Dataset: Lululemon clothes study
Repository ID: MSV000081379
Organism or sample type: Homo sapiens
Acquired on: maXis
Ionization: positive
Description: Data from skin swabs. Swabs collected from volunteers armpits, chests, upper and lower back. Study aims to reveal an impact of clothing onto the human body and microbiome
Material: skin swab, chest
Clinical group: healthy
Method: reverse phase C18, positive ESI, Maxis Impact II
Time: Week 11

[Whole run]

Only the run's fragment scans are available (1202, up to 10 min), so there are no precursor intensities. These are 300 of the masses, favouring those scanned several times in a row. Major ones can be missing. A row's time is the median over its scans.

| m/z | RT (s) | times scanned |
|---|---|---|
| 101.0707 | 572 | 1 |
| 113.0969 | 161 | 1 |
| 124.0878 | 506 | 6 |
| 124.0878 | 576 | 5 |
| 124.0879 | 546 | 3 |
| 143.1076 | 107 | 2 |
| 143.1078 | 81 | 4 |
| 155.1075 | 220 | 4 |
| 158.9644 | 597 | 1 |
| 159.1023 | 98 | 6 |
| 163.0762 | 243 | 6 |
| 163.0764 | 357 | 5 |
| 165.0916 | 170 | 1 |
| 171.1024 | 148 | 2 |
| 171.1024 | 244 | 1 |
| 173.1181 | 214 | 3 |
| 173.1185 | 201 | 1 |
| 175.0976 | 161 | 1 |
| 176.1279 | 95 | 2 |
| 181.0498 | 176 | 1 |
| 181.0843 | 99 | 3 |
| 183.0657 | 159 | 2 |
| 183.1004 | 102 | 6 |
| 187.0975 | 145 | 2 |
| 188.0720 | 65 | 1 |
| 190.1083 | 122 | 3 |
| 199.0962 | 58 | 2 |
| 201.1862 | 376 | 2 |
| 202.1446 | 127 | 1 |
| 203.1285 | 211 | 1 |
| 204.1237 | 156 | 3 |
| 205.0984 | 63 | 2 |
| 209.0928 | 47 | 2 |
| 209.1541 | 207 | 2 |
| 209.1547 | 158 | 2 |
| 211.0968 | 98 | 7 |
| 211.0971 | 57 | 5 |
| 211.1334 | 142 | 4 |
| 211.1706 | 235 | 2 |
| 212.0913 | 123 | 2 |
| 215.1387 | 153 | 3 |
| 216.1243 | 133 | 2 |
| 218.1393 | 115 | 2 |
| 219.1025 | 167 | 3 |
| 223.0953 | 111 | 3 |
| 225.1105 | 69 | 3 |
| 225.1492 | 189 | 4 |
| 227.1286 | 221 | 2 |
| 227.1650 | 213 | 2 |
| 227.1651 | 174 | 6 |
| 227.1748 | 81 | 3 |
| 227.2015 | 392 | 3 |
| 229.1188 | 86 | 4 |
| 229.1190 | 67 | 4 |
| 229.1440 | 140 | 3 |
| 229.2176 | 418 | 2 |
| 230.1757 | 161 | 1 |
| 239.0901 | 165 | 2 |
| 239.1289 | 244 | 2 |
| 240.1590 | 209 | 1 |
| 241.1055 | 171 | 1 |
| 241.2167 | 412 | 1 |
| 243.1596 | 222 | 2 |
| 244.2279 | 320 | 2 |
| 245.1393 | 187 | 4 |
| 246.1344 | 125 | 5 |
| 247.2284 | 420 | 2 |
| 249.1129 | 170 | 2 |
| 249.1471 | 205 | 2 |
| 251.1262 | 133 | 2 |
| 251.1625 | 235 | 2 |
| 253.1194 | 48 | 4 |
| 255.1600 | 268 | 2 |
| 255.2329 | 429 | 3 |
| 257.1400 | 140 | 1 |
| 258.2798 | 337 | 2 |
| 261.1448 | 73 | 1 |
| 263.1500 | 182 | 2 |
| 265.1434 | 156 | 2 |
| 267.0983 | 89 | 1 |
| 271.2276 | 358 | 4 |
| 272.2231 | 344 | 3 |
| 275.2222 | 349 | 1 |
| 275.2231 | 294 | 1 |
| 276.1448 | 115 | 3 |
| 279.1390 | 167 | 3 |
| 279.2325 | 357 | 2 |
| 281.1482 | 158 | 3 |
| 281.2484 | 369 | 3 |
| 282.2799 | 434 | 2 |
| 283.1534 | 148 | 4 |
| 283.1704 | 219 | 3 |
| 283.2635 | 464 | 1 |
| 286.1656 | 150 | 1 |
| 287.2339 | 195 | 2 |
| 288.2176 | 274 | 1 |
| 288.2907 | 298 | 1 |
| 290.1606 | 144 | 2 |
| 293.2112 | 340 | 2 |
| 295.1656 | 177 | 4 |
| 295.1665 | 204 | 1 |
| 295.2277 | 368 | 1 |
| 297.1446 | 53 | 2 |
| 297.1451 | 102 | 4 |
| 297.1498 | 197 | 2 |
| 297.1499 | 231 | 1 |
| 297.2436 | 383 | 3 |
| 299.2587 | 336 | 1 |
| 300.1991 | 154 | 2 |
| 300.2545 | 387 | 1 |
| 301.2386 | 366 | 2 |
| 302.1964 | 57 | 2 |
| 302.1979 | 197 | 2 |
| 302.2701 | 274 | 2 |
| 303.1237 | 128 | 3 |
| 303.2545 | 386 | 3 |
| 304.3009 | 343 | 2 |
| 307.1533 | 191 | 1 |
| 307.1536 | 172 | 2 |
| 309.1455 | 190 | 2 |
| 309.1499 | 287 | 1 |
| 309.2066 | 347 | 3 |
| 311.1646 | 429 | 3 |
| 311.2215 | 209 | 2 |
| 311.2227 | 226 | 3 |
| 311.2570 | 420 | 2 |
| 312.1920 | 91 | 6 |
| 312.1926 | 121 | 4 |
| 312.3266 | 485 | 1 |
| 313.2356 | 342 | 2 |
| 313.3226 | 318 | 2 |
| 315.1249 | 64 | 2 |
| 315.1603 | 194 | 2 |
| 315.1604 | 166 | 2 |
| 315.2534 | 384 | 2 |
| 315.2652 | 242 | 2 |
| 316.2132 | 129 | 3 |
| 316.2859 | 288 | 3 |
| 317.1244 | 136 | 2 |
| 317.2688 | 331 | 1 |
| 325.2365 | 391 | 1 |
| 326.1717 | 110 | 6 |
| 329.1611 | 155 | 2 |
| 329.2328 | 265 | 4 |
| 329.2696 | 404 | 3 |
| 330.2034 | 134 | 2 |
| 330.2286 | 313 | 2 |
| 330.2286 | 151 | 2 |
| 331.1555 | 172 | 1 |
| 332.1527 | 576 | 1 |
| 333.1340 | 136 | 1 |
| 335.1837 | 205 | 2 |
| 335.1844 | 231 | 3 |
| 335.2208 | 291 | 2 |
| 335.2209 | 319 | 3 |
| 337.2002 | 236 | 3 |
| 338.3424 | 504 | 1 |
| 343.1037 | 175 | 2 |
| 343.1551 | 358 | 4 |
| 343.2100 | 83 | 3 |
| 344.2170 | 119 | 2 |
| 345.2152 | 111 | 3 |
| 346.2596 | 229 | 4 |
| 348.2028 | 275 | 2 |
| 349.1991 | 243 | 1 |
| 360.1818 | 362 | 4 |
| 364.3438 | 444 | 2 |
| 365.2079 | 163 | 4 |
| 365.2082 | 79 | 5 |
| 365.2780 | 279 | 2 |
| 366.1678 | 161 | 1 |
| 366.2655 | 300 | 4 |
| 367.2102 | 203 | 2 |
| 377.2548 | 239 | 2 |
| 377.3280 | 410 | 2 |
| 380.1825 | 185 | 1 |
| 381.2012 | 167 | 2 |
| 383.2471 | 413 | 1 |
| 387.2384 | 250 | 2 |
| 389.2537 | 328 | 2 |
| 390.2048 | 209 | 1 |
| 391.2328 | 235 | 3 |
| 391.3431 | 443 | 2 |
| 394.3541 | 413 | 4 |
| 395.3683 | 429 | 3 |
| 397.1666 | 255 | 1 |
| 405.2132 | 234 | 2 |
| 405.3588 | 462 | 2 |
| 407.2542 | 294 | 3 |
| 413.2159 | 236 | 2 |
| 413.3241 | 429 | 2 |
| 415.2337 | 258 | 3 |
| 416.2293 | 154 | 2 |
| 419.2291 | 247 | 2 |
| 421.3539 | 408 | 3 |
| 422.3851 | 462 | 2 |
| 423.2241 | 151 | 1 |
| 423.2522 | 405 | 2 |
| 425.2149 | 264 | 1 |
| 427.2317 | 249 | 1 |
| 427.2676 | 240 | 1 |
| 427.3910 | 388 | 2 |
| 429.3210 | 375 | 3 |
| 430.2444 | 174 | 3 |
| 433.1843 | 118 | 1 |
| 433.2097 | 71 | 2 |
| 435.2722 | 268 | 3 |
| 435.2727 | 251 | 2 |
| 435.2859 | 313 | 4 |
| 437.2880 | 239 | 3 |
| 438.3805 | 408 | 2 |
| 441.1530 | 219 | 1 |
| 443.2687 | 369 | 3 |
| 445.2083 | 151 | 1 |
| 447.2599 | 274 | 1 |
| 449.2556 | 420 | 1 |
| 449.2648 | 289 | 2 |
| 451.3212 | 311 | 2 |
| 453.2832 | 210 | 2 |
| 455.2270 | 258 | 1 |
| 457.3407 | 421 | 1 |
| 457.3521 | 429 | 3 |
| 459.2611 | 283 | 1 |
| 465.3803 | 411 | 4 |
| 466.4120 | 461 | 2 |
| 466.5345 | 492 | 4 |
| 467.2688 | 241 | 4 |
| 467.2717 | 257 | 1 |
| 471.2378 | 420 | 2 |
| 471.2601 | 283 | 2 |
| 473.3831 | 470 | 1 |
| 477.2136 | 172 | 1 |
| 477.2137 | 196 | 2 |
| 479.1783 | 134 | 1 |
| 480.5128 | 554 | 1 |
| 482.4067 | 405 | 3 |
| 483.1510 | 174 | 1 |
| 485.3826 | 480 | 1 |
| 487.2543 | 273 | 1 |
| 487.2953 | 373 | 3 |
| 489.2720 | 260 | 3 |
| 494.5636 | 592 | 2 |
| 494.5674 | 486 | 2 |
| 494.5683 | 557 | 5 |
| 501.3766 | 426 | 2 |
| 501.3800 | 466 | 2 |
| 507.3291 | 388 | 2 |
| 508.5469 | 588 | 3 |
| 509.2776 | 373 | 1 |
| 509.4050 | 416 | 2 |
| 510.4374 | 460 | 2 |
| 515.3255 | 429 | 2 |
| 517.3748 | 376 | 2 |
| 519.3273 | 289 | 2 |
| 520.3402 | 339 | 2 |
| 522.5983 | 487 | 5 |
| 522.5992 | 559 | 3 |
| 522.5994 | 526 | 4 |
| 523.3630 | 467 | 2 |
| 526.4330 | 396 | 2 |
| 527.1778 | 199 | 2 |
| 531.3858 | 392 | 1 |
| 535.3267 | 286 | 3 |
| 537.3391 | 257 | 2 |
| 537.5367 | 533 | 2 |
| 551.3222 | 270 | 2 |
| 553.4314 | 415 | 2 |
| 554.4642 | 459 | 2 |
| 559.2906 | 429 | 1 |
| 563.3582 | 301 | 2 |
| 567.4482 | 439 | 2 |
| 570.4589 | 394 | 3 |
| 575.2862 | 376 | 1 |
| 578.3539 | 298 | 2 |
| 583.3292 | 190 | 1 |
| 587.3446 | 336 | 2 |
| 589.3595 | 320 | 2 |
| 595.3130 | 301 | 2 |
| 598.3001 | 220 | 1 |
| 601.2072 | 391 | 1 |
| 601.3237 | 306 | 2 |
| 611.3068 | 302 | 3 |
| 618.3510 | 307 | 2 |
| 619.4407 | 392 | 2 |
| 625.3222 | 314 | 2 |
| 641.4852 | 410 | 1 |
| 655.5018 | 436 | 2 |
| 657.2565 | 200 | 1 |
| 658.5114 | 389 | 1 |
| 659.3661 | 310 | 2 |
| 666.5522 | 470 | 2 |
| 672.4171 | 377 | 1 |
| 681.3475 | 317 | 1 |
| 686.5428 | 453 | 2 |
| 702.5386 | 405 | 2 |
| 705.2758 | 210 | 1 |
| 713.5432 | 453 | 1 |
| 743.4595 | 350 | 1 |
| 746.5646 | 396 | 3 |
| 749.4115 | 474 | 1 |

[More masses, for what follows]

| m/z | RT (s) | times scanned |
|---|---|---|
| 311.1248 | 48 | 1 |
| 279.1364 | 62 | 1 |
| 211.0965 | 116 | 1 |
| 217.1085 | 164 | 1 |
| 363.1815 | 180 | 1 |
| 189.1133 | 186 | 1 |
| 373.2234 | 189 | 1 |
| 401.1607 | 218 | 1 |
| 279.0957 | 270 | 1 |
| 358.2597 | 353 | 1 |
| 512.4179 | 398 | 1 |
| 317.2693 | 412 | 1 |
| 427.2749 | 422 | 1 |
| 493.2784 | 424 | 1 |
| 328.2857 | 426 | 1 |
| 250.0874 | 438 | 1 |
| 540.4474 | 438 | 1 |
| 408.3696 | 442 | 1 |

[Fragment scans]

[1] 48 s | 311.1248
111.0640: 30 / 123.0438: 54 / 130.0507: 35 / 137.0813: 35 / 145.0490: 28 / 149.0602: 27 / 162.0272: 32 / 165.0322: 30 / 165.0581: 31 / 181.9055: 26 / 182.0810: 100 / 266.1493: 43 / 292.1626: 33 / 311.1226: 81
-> Tentatively Glutamyltyrosine, NC(CCC(=O)NC(Cc1ccc(O)cc1)C(=O)O)C(=O)O or a related isomer (C14H18N2O6, [M+H]+).
Ranked candidates for C14H18N2O6 [M+H]+: Glutamyltyrosine, NC(CCC(=O)NC(Cc1ccc(O)cc1)C(=O)O)C(=O)O 41%; other 59%
Annotated peaks: 123.0438 C7H7O2+; 130.0507 C5H8NO3+; 137.0813 C5H13O4+; 145.0490 C6H9O4+; 149.0602 C9H9O2+; 182.0810 C9H12NO3+; 311.1226 C14H19N2O6+ precursor

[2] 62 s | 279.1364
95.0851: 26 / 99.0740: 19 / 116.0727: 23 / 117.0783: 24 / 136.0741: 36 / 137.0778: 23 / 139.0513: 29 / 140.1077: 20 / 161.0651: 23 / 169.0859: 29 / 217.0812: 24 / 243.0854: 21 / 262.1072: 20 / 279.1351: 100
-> Tentatively tyrosyl-proline, NC(Cc1ccc(O)cc1)C(=O)N1CCCC1C(=O)O or a related isomer (C14H18N2O4, [M+H]+). A better scan would help confirm this.
Ranked candidates for C14H18N2O4 [M+H]+: tyrosyl-proline, NC(Cc1ccc(O)cc1)C(=O)N1CCCC1C(=O)O 27%; other 73%
Annotated peaks: 95.0851 C7H11+; 136.0741 C8H10NO+; 139.0513 C6H7N2O2+; 140.1077 C8H14NO+; 169.0859 C9H13O3+; 262.1072 C14H16NO4+ (NH3 lost); 279.1351 C14H19N2O4+ precursor

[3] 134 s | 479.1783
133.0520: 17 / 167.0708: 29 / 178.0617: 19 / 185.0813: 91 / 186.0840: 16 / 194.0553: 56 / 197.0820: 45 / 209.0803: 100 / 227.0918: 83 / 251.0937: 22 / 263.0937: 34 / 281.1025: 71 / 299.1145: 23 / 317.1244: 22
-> [M+H]+ of C20H30O13. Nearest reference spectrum Kelampayoside A, COc1cc(OC2OC(COC3OCC(O)(CO)C3O)C(O)C(O)C2O)cc(OC)c1OC; the fit is partial, so an isomer is as likely. Belongs to Organic oxygen compounds / Organooxygen compounds.
Annotated peaks: 167.0708 C9H11O3+; 185.0813 C9H13O4+; 197.0820 C10H13O4+; 209.0803 C11H13O4+; 227.0918 C11H15O5+; 251.0937 C13H15O5+; 263.0937 C14H15O5+; 281.1025 C14H17O6+; 299.1145 C14H19O7+

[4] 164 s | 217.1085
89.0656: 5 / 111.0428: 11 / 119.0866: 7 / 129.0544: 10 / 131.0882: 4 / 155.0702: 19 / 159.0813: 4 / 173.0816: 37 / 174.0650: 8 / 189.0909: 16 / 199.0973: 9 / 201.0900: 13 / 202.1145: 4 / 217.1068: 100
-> [M+H]+ of C10H16O5; best candidate, uncertain: Lactone G (AA-DEG), O=C1CCCCC(=O)OCCOCCO1. A better scan would help confirm this.
Ranked candidates for C10H16O5 [M+H]+: Lactone G (AA-DEG), O=C1CCCCC(=O)OCCOCCO1 58%; other 42%
Annotated peaks: 111.0428 C6H7O2+; 119.0866 C9H11+; 129.0544 C6H9O3+ (C4H8O2 lost); 155.0702 C8H11O3+ (C2H6O2 lost); 173.0816 C8H13O4+ (C2H4O lost); 199.0973 C10H15O4+ (H2O lost); 217.1068 C10H17O5+ precursor

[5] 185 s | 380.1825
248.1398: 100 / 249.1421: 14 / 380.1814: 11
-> Likely CCCCCC(=O)Cc1cnc2ccn(C3OC(CO)C(O)C3O)c(=O)n12 (C18H25N3O6, [M+H]+).
Ranked candidates for C18H25N3O6 [M+H]+: CCCCCC(=O)Cc1cnc2ccn(C3OC(CO)C(O)C3O)c(=O)n12 70%; other 30%
Annotated peaks: 248.1398 C13H18N3O2+ (*n1ccc2ncc(CC(=O)CCCCC)n2c1=O); 380.1814 C18H26N3O6+ precursor

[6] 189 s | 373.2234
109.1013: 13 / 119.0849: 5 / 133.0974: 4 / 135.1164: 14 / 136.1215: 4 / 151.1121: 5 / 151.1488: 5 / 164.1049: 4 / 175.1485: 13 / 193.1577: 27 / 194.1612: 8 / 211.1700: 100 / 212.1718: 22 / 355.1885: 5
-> Tentatively CC1=C(CCC(C)OC2OC(CO)C(O)C(O)C2O)C(C)(C)CC(=O)C1 or a related isomer (C19H32O7, [M+H]+).
Annotated peaks: 109.1013 C8H13+; 119.0849 C9H11+; 135.1164 C10H15+; 151.1121 C10H15O+; 151.1488 C11H19+; 175.1485 C13H19+; 193.1577 C13H21O+; 211.1700 C13H23O2+

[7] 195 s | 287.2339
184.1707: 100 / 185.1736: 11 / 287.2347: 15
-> Likely carboxymethyl-dimethyl-[3-(octanoylamino)propyl]azanium, CCCCCCCC(=O)NCCC[N+](C)(C)CC(=O)[O-] (C15H30N2O3, [M+H]+).
Ranked candidates for C15H30N2O3 [M+H]+: carboxymethyl-dimethyl-[3-(octanoylamino)propyl]azanium, CCCCCCCC(=O)NCCC[N+](C)(C)CC(=O)[O-] 82%; other 18%
Annotated peaks: 184.1707 C11H22NO+ (*CCCNC(=O)CCCCCCC); 287.2347 C15H31N2O3+ precursor

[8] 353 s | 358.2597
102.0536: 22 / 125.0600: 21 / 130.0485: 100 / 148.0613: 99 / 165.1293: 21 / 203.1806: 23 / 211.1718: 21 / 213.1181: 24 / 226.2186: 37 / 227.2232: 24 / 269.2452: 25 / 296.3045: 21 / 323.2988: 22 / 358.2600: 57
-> Tentatively 2-(tetradecanoylamino)pentanedioic acid, CCCCCCCCCCCCCC(=O)NC(CCC(=O)O)C(=O)O or a related isomer (C19H35NO5, [M+H]+).
Ranked candidates for C19H35NO5 [M+H]+: 2-(tetradecanoylamino)pentanedioic acid, CCCCCCCCCCCCCC(=O)NC(CCC(=O)O)C(=O)O 21%; 4-amino-5-oxo-5-tetradecanoyloxypentanoic acid, CCCCCCCCCCCCCC(=O)OC(=O)C(N)CCC(=O)O 10%; CCCCCCCCCCCCCC(=O)NC(COC(C)=O)C(=O)O 3%; other 66%
Annotated peaks: 102.0536 C4H8NO2+; 125.0600 C7H9O2+; 130.0485 C5H8NO3+; 148.0613 C5H10NO4+; 165.1293 C11H17O+; 211.1718 C13H23O2+; 226.2186 C14H28NO+; 269.2452 C17H33O2+ (C2H3NO3 lost); 358.2600 C19H36NO5+ precursor

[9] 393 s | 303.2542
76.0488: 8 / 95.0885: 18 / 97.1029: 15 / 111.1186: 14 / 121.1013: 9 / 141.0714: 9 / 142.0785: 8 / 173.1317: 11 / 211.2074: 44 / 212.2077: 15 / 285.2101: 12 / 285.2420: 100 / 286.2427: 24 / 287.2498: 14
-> Probably MG 14:0, C17H34O4, as [M+H]+.
Annotated peaks: 97.1029 C7H13+; 111.1186 C8H15+; 121.1013 C9H13+; 211.2074 C14H27O+ (C3H8O3 lost); 285.2420 C17H33O3+ (H2O lost)

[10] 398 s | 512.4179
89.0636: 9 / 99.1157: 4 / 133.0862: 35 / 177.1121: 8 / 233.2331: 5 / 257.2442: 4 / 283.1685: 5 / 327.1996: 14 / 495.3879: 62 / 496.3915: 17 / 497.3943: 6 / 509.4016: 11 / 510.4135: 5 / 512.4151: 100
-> Tentatively Dodecylheptaglycol, CCCCCCCCCCCCOCCOCCOCCOCCOCCOCCOCCO or a related isomer (C26H54O8, [M+NH4]+). Likely class: Organooxygen compounds.
Annotated peaks: 99.1157 C7H15+; 133.0862 C6H13O3+; 177.1121 C8H17O4+; 327.1996 C14H31O8+; 495.3879 C26H55O8+ (NH3 lost)

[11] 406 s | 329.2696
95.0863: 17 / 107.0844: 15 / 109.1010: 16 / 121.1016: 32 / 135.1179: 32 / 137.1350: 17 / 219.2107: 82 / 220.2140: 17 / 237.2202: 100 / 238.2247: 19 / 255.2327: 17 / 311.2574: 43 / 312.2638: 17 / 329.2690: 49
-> Probably MG 16:1, C19H36O4, as [M+H]+.
Annotated peaks: 95.0863 C7H11+; 107.0844 C8H11+; 109.1010 C8H13+; 121.1016 C9H13+; 135.1179 C10H15+; 219.2107 C16H27+; 237.2202 C16H29O+ (C3H8O3 lost); 255.2327 C16H31O2+ (C3H6O2 lost); 311.2574 C19H35O3+ (H2O lost); 329.2690 C19H37O4+ precursor

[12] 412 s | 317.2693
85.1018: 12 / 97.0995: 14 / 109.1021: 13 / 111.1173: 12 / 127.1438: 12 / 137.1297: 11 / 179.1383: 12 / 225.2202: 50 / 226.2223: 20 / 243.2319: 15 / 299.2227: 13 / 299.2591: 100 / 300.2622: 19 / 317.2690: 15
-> Probably MG 15:0, C18H36O4, as [M+H]+.
Annotated peaks: 85.1018 C6H13+; 97.0995 C7H13+; 109.1021 C8H13+; 111.1173 C8H15+; 225.2202 C15H29O+ (C3H8O3 lost); 243.2319 C15H31O2+ (C3H6O2 lost); 299.2591 C18H35O3+ (H2O lost); 317.2690 C18H37O4+ precursor

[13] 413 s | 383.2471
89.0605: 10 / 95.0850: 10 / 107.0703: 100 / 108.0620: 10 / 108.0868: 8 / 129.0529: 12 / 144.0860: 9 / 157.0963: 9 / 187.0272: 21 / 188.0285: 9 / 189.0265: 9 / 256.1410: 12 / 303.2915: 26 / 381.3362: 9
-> Tentatively 2-(2-tetradecoxyethoxy)ethyl hydrogen sulfate, CCCCCCCCCCCCCCOCCOCCOS(=O)(=O)O or a related isomer (C18H38O6S, [M+H]+). Likely class: Organic sulfuric acids and derivatives. A better scan would help confirm this.
Annotated peaks: 89.0605 C4H9O2+; 95.0850 C7H11+; 107.0703 C4H11O3+; 129.0529 C6H9O3+; 187.0272 C4H11O6S+; 303.2915 C18H39O3+ (SO3 lost)

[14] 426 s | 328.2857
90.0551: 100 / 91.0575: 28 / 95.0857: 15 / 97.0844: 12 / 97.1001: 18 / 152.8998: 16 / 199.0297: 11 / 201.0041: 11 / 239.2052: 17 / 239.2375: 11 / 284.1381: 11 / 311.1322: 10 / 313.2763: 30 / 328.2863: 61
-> Tentatively Ala-C16:0, CCCCCCCCCCCCCCCC(=O)NC(C)C(=O)O or a related isomer (C19H37NO3, [M+H]+).

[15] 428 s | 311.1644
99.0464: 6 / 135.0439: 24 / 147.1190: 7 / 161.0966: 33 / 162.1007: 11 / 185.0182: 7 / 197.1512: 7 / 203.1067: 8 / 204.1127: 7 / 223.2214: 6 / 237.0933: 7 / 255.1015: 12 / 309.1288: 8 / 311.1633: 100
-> [M+H]+ of C20H22O3; best candidate, uncertain: Avobenzone, COc1ccc(C(=O)CC(=O)c2ccc(C(C)(C)C)cc2)cc1.

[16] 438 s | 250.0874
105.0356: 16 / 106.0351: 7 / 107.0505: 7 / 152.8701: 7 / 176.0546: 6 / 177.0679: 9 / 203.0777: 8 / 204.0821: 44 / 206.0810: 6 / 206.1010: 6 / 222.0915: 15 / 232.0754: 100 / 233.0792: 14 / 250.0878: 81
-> [M+H]+ of C16H11NO2; best candidate, uncertain: 2-Cyano-3,3-diphenylacrylic acid, N#CC(C(=O)O)=C(c1ccccc1)c1ccccc1.
Ranked candidates for C16H11NO2 [M+H]+: 2-Cyano-3,3-diphenylacrylic acid, N#CC(C(=O)O)=C(c1ccccc1)c1ccccc1 64%; other 36%
Annotated peaks: 107.0505 C7H7O+; 177.0679 C14H9+ (C2H3NO2 lost); 204.0821 C15H10N+ (CH2O2 lost); 222.0915 C15H12NO+ (CO lost); 232.0754 C16H10NO+ (H2O lost); 250.0878 C16H12NO2+ precursor

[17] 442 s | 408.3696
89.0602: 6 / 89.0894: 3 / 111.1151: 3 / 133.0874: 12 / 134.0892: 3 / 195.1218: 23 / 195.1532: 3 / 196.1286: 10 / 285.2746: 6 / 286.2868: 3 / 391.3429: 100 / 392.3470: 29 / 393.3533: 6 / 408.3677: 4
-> Tentatively 2-[2-[2-(2-tetradecoxyethoxy)ethoxy]ethoxy]ethanol, CCCCCCCCCCCCCCOCCOCCOCCOCCO or a related isomer (C22H46O5, [M+NH4]+).
Annotated peaks: 195.1218 C8H19O5+; 391.3429 C22H47O5+ (NH3 lost); 408.3677 C22H50NO5+ precursor

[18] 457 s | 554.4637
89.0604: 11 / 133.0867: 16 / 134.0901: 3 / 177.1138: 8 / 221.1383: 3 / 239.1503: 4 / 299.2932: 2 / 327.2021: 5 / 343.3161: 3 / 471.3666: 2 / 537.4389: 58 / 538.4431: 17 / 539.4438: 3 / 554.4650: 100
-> Tentatively CCCCCCCCCCCCCCCOCCOCCOCCOCCOCCOCCOCCO or a related isomer (C29H60O8, [M+NH4]+). Likely class: Organooxygen compounds.
Annotated peaks: 239.1503 C10H23O6+; 299.2932 C19H39O2+; 327.2021 C14H31O8+; 537.4389 C29H61O8+ (NH3 lost); 554.4650 C29H64NO8+ precursor

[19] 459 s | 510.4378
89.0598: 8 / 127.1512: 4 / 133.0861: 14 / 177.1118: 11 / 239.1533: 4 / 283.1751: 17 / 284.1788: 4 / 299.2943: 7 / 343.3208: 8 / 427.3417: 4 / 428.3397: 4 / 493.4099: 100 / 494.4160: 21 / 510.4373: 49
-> Tentatively CCCCCCCCCCCCCCCOCCOCCOCCOCCOCCOCCO or a related isomer (C27H56O7, [M+NH4]+). Likely class: Organooxygen compounds.
Annotated peaks: 283.1751 C12H27O7+; 493.4099 C27H57O7+ (NH3 lost); 510.4373 C27H60NO7+ precursor

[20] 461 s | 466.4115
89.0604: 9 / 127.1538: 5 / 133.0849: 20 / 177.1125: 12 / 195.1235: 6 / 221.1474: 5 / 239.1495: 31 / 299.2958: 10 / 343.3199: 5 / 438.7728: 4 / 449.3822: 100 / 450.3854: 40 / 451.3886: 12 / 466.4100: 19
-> Tentatively CCCCCCCCCCCCCCCOCCOCCOCCOCCOCCO or a related isomer (C25H52O6, [M+NH4]+). Likely class: Organooxygen compounds.
Annotated peaks: 195.1235 C8H19O5+; 239.1495 C10H23O6+; 449.3822 C25H53O6+ (NH3 lost); 466.4100 C25H56NO6+ precursor

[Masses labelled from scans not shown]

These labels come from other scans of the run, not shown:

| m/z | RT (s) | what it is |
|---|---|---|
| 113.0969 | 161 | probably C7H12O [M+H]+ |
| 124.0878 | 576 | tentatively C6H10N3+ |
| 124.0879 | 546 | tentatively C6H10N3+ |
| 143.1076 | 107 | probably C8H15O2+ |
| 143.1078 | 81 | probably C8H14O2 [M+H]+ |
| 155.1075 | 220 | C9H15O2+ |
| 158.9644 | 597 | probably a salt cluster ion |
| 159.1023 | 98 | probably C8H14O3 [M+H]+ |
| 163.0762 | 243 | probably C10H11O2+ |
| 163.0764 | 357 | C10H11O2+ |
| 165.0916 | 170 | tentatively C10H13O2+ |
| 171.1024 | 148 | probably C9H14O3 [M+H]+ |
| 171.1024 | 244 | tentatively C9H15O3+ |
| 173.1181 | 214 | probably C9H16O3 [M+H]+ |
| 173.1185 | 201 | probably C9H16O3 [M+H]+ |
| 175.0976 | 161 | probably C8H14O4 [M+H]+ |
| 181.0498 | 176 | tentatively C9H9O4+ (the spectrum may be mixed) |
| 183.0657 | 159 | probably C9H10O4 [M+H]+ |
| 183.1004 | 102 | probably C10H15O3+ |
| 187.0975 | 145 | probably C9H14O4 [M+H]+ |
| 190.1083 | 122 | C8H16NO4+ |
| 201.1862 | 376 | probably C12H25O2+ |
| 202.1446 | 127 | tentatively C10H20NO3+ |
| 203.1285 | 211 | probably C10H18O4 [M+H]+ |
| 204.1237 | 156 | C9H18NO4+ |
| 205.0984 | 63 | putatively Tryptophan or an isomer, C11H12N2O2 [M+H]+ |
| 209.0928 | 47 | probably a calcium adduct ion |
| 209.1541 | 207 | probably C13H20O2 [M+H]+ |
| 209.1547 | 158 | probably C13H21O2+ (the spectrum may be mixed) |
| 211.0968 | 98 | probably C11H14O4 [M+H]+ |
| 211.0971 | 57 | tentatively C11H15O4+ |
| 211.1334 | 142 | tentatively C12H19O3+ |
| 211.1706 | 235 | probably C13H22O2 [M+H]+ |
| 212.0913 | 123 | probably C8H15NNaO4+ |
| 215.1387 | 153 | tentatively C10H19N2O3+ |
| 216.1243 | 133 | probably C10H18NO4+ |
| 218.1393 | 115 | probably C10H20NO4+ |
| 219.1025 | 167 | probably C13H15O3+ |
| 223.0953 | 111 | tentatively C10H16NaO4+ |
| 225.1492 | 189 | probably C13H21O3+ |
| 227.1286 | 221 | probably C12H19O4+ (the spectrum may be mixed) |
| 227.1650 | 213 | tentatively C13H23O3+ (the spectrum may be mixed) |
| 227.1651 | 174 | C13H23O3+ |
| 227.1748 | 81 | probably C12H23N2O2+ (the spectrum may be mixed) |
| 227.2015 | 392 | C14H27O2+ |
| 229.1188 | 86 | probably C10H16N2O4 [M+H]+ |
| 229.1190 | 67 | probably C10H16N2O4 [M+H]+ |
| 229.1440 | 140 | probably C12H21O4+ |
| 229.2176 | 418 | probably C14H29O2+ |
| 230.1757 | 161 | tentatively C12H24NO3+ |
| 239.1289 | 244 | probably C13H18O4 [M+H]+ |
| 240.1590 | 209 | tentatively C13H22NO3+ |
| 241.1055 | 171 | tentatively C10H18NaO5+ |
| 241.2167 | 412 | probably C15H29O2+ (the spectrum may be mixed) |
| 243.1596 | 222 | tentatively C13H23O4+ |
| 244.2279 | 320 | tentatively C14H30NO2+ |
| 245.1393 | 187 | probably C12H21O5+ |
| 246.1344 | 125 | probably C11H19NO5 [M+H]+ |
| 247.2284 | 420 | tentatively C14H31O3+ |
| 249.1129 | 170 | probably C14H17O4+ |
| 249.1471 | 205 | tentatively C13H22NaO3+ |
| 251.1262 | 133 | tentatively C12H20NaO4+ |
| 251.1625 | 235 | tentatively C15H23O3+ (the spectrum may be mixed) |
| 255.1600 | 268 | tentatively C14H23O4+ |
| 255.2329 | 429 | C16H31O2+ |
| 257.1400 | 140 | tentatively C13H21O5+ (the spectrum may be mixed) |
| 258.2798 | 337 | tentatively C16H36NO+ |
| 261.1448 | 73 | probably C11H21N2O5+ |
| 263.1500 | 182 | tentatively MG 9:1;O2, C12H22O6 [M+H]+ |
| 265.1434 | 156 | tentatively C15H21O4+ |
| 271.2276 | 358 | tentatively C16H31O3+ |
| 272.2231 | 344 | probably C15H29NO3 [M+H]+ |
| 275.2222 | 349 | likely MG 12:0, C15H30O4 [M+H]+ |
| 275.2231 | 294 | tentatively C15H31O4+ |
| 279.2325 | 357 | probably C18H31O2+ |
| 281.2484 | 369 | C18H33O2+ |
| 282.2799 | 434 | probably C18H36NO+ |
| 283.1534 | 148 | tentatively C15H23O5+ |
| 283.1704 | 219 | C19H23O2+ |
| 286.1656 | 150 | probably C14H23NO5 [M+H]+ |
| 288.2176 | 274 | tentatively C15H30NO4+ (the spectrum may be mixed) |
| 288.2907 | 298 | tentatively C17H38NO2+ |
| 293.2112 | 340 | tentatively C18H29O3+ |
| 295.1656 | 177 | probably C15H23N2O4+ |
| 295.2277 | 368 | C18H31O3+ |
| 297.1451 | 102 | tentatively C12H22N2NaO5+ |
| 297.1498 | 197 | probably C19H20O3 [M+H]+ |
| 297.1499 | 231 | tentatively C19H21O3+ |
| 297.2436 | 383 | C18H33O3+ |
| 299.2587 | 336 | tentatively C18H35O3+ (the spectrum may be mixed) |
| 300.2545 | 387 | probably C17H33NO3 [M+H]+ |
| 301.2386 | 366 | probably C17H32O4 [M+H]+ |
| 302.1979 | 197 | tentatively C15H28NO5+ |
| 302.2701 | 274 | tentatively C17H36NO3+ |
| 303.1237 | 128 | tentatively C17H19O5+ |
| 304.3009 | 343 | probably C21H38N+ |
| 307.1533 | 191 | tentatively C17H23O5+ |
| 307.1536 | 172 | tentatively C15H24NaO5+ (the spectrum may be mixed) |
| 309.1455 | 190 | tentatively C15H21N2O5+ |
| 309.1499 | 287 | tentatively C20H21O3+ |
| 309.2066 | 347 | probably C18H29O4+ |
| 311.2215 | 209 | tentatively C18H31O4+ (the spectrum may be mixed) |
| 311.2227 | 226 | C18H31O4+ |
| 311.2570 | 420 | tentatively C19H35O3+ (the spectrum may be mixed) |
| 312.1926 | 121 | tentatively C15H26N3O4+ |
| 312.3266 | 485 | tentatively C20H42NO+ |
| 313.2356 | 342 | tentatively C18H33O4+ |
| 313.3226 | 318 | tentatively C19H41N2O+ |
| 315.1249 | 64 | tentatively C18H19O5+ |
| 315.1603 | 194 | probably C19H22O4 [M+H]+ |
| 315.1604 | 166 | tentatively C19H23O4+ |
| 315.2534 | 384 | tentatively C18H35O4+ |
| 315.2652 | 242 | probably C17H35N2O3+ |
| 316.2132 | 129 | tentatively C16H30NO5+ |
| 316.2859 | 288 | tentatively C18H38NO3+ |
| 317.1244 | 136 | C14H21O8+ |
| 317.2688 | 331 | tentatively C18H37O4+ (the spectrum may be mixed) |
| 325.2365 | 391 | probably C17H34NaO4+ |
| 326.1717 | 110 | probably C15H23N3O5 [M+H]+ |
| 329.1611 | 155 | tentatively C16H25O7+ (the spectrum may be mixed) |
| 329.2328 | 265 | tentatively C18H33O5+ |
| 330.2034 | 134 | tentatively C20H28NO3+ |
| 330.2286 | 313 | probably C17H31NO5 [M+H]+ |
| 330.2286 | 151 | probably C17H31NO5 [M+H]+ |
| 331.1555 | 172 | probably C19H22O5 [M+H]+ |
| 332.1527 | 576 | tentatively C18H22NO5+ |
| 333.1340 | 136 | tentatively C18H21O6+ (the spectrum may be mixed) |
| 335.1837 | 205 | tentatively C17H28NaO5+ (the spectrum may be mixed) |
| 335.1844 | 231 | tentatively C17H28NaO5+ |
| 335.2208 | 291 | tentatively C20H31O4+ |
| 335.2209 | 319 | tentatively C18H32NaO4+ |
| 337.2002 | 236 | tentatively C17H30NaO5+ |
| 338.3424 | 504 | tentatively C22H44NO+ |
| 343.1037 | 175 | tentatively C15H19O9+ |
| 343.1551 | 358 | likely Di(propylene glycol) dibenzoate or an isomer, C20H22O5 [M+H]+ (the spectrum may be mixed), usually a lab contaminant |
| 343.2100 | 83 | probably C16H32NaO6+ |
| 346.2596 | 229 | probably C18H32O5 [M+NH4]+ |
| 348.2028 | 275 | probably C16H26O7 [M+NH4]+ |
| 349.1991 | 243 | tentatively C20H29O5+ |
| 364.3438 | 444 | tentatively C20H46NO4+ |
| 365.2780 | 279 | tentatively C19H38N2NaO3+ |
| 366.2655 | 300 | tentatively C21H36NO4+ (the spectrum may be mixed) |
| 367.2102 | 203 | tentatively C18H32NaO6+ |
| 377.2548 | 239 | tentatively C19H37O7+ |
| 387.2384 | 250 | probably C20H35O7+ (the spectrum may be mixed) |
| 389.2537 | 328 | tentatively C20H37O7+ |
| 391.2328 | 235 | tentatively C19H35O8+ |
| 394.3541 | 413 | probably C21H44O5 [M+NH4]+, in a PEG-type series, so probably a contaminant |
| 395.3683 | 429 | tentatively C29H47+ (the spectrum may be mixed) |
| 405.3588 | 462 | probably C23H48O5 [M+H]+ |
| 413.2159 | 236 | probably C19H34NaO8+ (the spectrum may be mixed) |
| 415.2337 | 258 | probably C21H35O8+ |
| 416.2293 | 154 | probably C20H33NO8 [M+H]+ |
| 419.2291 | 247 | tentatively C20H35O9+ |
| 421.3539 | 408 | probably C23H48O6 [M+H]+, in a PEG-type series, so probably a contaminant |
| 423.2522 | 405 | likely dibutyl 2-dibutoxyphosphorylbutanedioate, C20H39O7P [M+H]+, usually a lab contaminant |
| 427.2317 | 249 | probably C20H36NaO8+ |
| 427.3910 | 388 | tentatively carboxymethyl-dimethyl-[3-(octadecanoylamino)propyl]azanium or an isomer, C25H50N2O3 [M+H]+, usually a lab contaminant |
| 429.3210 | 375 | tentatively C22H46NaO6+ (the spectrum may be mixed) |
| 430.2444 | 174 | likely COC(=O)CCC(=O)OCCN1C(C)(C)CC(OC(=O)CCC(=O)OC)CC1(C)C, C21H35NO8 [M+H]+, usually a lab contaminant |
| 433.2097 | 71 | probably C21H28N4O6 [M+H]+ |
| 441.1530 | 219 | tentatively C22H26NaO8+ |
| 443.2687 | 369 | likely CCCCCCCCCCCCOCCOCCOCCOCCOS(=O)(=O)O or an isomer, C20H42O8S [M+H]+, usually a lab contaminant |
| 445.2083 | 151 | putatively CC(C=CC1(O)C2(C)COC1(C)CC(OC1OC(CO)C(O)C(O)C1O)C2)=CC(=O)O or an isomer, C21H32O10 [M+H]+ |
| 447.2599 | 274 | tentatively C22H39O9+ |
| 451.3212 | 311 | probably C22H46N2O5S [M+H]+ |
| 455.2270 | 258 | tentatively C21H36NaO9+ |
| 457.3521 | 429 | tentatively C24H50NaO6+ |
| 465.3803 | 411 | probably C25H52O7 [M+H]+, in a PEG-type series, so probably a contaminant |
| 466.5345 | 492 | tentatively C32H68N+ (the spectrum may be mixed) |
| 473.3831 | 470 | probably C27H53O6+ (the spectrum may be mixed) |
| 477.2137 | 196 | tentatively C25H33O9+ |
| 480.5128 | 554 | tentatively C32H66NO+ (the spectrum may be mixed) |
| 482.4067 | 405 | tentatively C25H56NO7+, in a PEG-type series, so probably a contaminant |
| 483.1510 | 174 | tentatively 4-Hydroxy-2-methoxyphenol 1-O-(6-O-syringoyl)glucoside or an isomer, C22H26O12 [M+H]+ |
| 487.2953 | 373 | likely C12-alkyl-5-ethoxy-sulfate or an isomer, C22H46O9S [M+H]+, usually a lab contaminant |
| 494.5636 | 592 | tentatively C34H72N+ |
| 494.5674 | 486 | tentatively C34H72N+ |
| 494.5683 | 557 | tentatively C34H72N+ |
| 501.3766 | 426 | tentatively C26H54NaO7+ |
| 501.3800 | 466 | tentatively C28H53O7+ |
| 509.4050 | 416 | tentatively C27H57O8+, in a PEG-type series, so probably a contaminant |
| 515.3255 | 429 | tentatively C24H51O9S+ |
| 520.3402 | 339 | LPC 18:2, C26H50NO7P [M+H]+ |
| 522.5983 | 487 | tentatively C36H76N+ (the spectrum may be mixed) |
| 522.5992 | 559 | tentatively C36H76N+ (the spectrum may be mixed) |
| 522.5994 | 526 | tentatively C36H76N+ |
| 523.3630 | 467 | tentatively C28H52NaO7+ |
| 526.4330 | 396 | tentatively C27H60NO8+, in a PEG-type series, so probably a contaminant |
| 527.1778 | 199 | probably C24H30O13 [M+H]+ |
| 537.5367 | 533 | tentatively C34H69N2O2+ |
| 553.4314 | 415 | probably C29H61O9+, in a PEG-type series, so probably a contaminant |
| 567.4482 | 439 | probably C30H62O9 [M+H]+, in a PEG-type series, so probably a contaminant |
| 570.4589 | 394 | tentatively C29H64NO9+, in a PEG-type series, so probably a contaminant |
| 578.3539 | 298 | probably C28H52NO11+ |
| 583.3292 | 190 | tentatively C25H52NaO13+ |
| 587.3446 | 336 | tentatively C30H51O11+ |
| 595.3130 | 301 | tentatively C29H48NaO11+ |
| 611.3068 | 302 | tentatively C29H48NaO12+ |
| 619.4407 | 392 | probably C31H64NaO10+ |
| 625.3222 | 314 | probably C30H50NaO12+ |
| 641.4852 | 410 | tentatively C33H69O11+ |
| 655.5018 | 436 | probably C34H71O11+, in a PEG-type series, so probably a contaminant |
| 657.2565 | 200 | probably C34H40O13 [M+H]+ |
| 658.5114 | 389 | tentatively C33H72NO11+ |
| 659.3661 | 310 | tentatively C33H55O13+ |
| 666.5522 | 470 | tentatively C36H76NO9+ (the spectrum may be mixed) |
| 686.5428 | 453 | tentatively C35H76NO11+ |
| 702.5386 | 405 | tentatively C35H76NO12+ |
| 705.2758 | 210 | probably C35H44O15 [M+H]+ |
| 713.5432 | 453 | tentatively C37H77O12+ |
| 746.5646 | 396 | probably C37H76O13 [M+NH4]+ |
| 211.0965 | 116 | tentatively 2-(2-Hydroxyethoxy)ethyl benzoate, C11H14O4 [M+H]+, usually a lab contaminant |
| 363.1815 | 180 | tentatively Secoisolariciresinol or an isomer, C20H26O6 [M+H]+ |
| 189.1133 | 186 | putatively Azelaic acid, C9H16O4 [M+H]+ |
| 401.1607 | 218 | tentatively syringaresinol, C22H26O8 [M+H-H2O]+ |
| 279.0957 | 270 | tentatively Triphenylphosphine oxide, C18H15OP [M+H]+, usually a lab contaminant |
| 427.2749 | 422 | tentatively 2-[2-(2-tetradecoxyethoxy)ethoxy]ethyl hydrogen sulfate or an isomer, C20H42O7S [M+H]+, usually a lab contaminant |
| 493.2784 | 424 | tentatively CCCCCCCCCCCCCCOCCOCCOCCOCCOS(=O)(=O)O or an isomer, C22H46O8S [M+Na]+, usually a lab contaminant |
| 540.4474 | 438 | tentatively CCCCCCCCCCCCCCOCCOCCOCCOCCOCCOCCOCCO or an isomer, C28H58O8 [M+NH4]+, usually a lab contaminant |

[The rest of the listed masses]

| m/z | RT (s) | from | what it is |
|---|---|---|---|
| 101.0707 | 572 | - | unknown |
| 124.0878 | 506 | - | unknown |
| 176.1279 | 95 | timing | probably [M+NH4]+ of the molecule that gives 159.1023 (C8H14O3) |
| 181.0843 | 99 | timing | probably [M+Na]+ of the molecule that gives 159.1023 (C8H14O3) |
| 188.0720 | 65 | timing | probably [M+H-NH3]+ of the molecule that gives 205.0984 (putatively Tryptophan or an isomer) |
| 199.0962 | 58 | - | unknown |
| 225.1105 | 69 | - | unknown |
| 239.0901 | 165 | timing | probably [M+Na]+ of the molecule that gives 217.1085 (tentatively Lactone G (AA-DEG)), usually a lab contaminant |
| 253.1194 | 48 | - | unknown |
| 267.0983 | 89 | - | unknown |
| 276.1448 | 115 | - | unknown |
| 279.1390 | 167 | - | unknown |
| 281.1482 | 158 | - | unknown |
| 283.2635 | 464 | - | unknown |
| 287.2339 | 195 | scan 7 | likely carboxymethyl-dimethyl-[3-(octanoylamino)propyl]azanium, C15H30N2O3 [M+H]+, usually a lab contaminant |
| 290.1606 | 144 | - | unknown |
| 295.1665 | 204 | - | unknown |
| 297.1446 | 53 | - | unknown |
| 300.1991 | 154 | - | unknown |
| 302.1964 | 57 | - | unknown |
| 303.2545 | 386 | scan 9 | likely MG 14:0, C17H34O4 [M+H]+ |
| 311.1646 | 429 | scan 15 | tentatively Avobenzone, C20H22O3 [M+H]+ |
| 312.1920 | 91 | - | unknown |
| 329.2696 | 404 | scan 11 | likely MG 16:1, C19H36O4 [M+H]+ |
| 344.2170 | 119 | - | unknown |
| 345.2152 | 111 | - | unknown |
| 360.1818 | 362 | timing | probably [M+NH4]+ of the molecule that gives 343.1551 (likely Di(propylene glycol) dibenzoate or an isomer), usually a lab contaminant |
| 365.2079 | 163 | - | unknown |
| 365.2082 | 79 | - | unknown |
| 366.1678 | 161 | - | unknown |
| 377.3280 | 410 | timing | probably [M+H]+ of the molecule that gives 394.3541 (C21H44O5), in a PEG-type series, so probably a contaminant |
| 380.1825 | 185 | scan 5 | likely CCCCCC(=O)Cc1cnc2ccn(C3OC(CO)C(O)C3O)c(=O)n12, C18H25N3O6 [M+H]+ |
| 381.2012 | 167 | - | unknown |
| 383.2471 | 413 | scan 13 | tentatively 2-(2-tetradecoxyethoxy)ethyl hydrogen sulfate or an isomer, C18H38O6S [M+H]+, usually a lab contaminant |
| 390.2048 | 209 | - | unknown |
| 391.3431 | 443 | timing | probably [M+H]+ of the molecule that gives 408.3696 (C22H46O5), usually a lab contaminant |
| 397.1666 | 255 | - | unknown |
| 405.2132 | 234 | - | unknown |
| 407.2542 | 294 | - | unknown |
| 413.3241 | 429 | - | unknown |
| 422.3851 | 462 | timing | probably [M+NH4]+ of the molecule that gives 405.3588 (C23H48O5) |
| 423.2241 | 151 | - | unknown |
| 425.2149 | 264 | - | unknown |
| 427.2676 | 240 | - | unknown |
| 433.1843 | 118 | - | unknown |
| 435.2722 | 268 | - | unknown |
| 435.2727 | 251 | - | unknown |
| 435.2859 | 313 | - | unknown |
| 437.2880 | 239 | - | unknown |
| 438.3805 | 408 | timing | probably [M+NH4]+ of the molecule that gives 421.3539 (C23H48O6), in a PEG-type series, so probably a contaminant |
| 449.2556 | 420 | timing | probably [M+Na]+ of the molecule that gives 427.2749 (C20H42O7S), usually a lab contaminant |
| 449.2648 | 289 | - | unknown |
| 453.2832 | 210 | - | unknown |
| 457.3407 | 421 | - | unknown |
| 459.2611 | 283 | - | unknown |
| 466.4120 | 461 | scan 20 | tentatively CCCCCCCCCCCCCCCOCCOCCOCCOCCOCCO or an isomer, C25H52O6 [M+NH4]+, usually a lab contaminant |
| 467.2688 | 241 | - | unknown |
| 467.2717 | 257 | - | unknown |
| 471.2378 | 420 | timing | probably [M+2Na-H]+ of the molecule that gives 427.2749 (C20H42O7S), usually a lab contaminant |
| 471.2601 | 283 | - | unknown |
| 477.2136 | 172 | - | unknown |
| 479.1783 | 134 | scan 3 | tentatively Kelampayoside A or an isomer, C20H30O13 [M+H]+ |
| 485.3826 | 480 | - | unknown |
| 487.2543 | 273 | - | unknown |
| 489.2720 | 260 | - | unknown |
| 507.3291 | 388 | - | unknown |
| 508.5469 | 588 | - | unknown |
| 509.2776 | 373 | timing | probably [M+Na]+ of the molecule that gives 487.2953 (likely C12-alkyl-5-ethoxy-sulfate or an isomer), usually a lab contaminant |
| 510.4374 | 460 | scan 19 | tentatively CCCCCCCCCCCCCCCOCCOCCOCCOCCOCCOCCO or an isomer, C27H56O7 [M+NH4]+, usually a lab contaminant |
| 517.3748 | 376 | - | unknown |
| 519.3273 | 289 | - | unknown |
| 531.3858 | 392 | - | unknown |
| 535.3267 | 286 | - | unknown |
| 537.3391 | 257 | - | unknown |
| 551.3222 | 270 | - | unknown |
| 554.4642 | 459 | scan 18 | tentatively CCCCCCCCCCCCCCCOCCOCCOCCOCCOCCOCCOCCO or an isomer, C29H60O8 [M+NH4]+, usually a lab contaminant |
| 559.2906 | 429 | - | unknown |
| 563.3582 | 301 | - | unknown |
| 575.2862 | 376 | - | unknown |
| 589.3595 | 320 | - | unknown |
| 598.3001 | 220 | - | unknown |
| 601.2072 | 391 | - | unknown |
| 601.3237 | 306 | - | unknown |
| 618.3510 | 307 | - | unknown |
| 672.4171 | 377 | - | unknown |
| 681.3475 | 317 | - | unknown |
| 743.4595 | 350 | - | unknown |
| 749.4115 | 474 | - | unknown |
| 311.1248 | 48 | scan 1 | tentatively Glutamyltyrosine or an isomer, C14H18N2O6 [M+H]+ |
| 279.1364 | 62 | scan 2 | tentatively tyrosyl-proline or an isomer, C14H18N2O4 [M+H]+ |
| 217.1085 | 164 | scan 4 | tentatively Lactone G (AA-DEG), C10H16O5 [M+H]+, usually a lab contaminant |
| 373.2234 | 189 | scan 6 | tentatively CC1=C(CCC(C)OC2OC(CO)C(O)C(O)C2O)C(C)(C)CC(=O)C1 or an isomer, C19H32O7 [M+H]+ |
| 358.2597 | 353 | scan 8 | tentatively 2-(tetradecanoylamino)pentanedioic acid or an isomer, C19H35NO5 [M+H]+ |
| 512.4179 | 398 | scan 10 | tentatively Dodecylheptaglycol or an isomer, C26H54O8 [M+NH4]+, usually a lab contaminant |
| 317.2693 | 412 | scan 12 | likely MG 15:0, C18H36O4 [M+H]+ |
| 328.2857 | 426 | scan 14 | tentatively Ala-C16:0 or an isomer, C19H37NO3 [M+H]+ |
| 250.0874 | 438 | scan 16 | tentatively 2-Cyano-3,3-diphenylacrylic acid, C16H11NO2 [M+H]+ |
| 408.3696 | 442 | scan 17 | tentatively 2-[2-[2-(2-tetradecoxyethoxy)ethoxy]ethoxy]ethanol or an isomer, C22H46O5 [M+NH4]+, usually a lab contaminant |

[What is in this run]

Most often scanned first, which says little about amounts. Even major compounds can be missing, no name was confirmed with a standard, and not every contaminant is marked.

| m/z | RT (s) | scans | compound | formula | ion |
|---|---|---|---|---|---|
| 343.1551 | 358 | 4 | likely Di(propylene glycol) dibenzoate or an isomer (the spectrum may be mixed), usually a lab contaminant | C20H22O5 | [M+H]+ |
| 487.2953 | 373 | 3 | likely C12-alkyl-5-ethoxy-sulfate or an isomer, usually a lab contaminant | C22H46O9S | [M+H]+ |
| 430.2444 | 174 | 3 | likely COC(=O)CCC(=O)OCCN1C(C)(C)CC(OC(=O)CCC(=O)OC)CC1(C)C, usually a lab contaminant | C21H35NO8 | [M+H]+ |
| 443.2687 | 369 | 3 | likely CCCCCCCCCCCCOCCOCCOCCOCCOS(=O)(=O)O or an isomer, usually a lab contaminant | C20H42O8S | [M+H]+ |
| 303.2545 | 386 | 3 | likely MG 14:0 | C17H34O4 | [M+H]+ |
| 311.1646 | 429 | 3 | tentatively Avobenzone | C20H22O3 | [M+H]+ |
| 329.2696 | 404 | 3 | likely MG 16:1 | C19H36O4 | [M+H]+ |
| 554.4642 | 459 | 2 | tentatively CCCCCCCCCCCCCCCOCCOCCOCCOCCOCCOCCOCCO or an isomer, usually a lab contaminant | C29H60O8 | [M+NH4]+ |
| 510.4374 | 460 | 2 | tentatively CCCCCCCCCCCCCCCOCCOCCOCCOCCOCCOCCO or an isomer, usually a lab contaminant | C27H56O7 | [M+NH4]+ |
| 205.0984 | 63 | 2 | putatively Tryptophan or an isomer | C11H12N2O2 | [M+H]+ |
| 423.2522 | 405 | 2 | likely dibutyl 2-dibutoxyphosphorylbutanedioate, usually a lab contaminant | C20H39O7P | [M+H]+ |
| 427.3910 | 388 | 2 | tentatively carboxymethyl-dimethyl-[3-(octadecanoylamino)propyl]azanium or an isomer, usually a lab contaminant | C25H50N2O3 | [M+H]+ |
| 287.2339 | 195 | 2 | likely carboxymethyl-dimethyl-[3-(octanoylamino)propyl]azanium, usually a lab contaminant | C15H30N2O3 | [M+H]+ |
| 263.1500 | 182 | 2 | tentatively MG 9:1;O2 | C12H22O6 | [M+H]+ |
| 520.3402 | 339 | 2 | LPC 18:2 | C26H50NO7P | [M+H]+ |
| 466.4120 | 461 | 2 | tentatively CCCCCCCCCCCCCCCOCCOCCOCCOCCOCCO or an isomer, usually a lab contaminant | C25H52O6 | [M+NH4]+ |
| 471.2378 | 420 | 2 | tentatively 2-[2-(2-tetradecoxyethoxy)ethoxy]ethyl hydrogen sulfate or an isomer, usually a lab contaminant | C20H42O7S | probably [M+2Na-H]+ |
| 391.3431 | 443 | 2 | tentatively 2-[2-[2-(2-tetradecoxyethoxy)ethoxy]ethoxy]ethanol or an isomer, usually a lab contaminant | C22H46O5 | probably [M+H]+ |
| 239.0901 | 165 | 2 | tentatively Lactone G (AA-DEG), usually a lab contaminant | C10H16O5 | probably [M+Na]+ |
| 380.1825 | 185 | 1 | likely CCCCCC(=O)Cc1cnc2ccn(C3OC(CO)C(O)C3O)c(=O)n12 | C18H25N3O6 | [M+H]+ |
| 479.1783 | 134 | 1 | tentatively Kelampayoside A or an isomer | C20H30O13 | [M+H]+ |
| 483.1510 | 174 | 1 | tentatively 4-Hydroxy-2-methoxyphenol 1-O-(6-O-syringoyl)glucoside or an isomer | C22H26O12 | [M+H]+ |
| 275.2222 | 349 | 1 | likely MG 12:0 | C15H30O4 | [M+H]+ |
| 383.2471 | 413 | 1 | tentatively 2-(2-tetradecoxyethoxy)ethyl hydrogen sulfate or an isomer, usually a lab contaminant | C18H38O6S | [M+H]+ |
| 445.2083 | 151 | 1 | putatively CC(C=CC1(O)C2(C)COC1(C)CC(OC1OC(CO)C(O)C(O)C1O)C2)=CC(=O)O or an isomer | C21H32O10 | [M+H]+ |
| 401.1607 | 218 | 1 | tentatively syringaresinol | C22H26O8 | [M+H-H2O]+ |
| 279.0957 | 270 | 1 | tentatively Triphenylphosphine oxide, usually a lab contaminant | C18H15OP | [M+H]+ |
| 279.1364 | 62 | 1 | tentatively tyrosyl-proline or an isomer | C14H18N2O4 | [M+H]+ |
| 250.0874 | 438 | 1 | tentatively 2-Cyano-3,3-diphenylacrylic acid | C16H11NO2 | [M+H]+ |
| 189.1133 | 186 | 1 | putatively Azelaic acid | C9H16O4 | [M+H]+ |
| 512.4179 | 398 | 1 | tentatively Dodecylheptaglycol or an isomer, usually a lab contaminant | C26H54O8 | [M+NH4]+ |
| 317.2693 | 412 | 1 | likely MG 15:0 | C18H36O4 | [M+H]+ |
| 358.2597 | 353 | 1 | tentatively 2-(tetradecanoylamino)pentanedioic acid or an isomer | C19H35NO5 | [M+H]+ |
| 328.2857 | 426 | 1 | tentatively Ala-C16:0 or an isomer | C19H37NO3 | [M+H]+ |
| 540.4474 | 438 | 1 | tentatively CCCCCCCCCCCCCCOCCOCCOCCOCCOCCOCCOCCO or an isomer, usually a lab contaminant | C28H58O8 | [M+NH4]+ |
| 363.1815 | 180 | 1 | tentatively Secoisolariciresinol or an isomer | C20H26O6 | [M+H]+ |
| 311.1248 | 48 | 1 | tentatively Glutamyltyrosine or an isomer | C14H18N2O6 | [M+H]+ |
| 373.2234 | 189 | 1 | tentatively CC1=C(CCC(C)OC2OC(CO)C(O)C(O)C2O)C(C)(C)CC(=O)C1 or an isomer | C19H32O7 | [M+H]+ |
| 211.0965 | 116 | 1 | tentatively 2-(2-Hydroxyethoxy)ethyl benzoate, usually a lab contaminant | C11H14O4 | [M+H]+ |
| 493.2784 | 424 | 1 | tentatively CCCCCCCCCCCCCCOCCOCCOCCOCCOS(=O)(=O)O or an isomer, usually a lab contaminant | C22H46O8S | [M+Na]+ |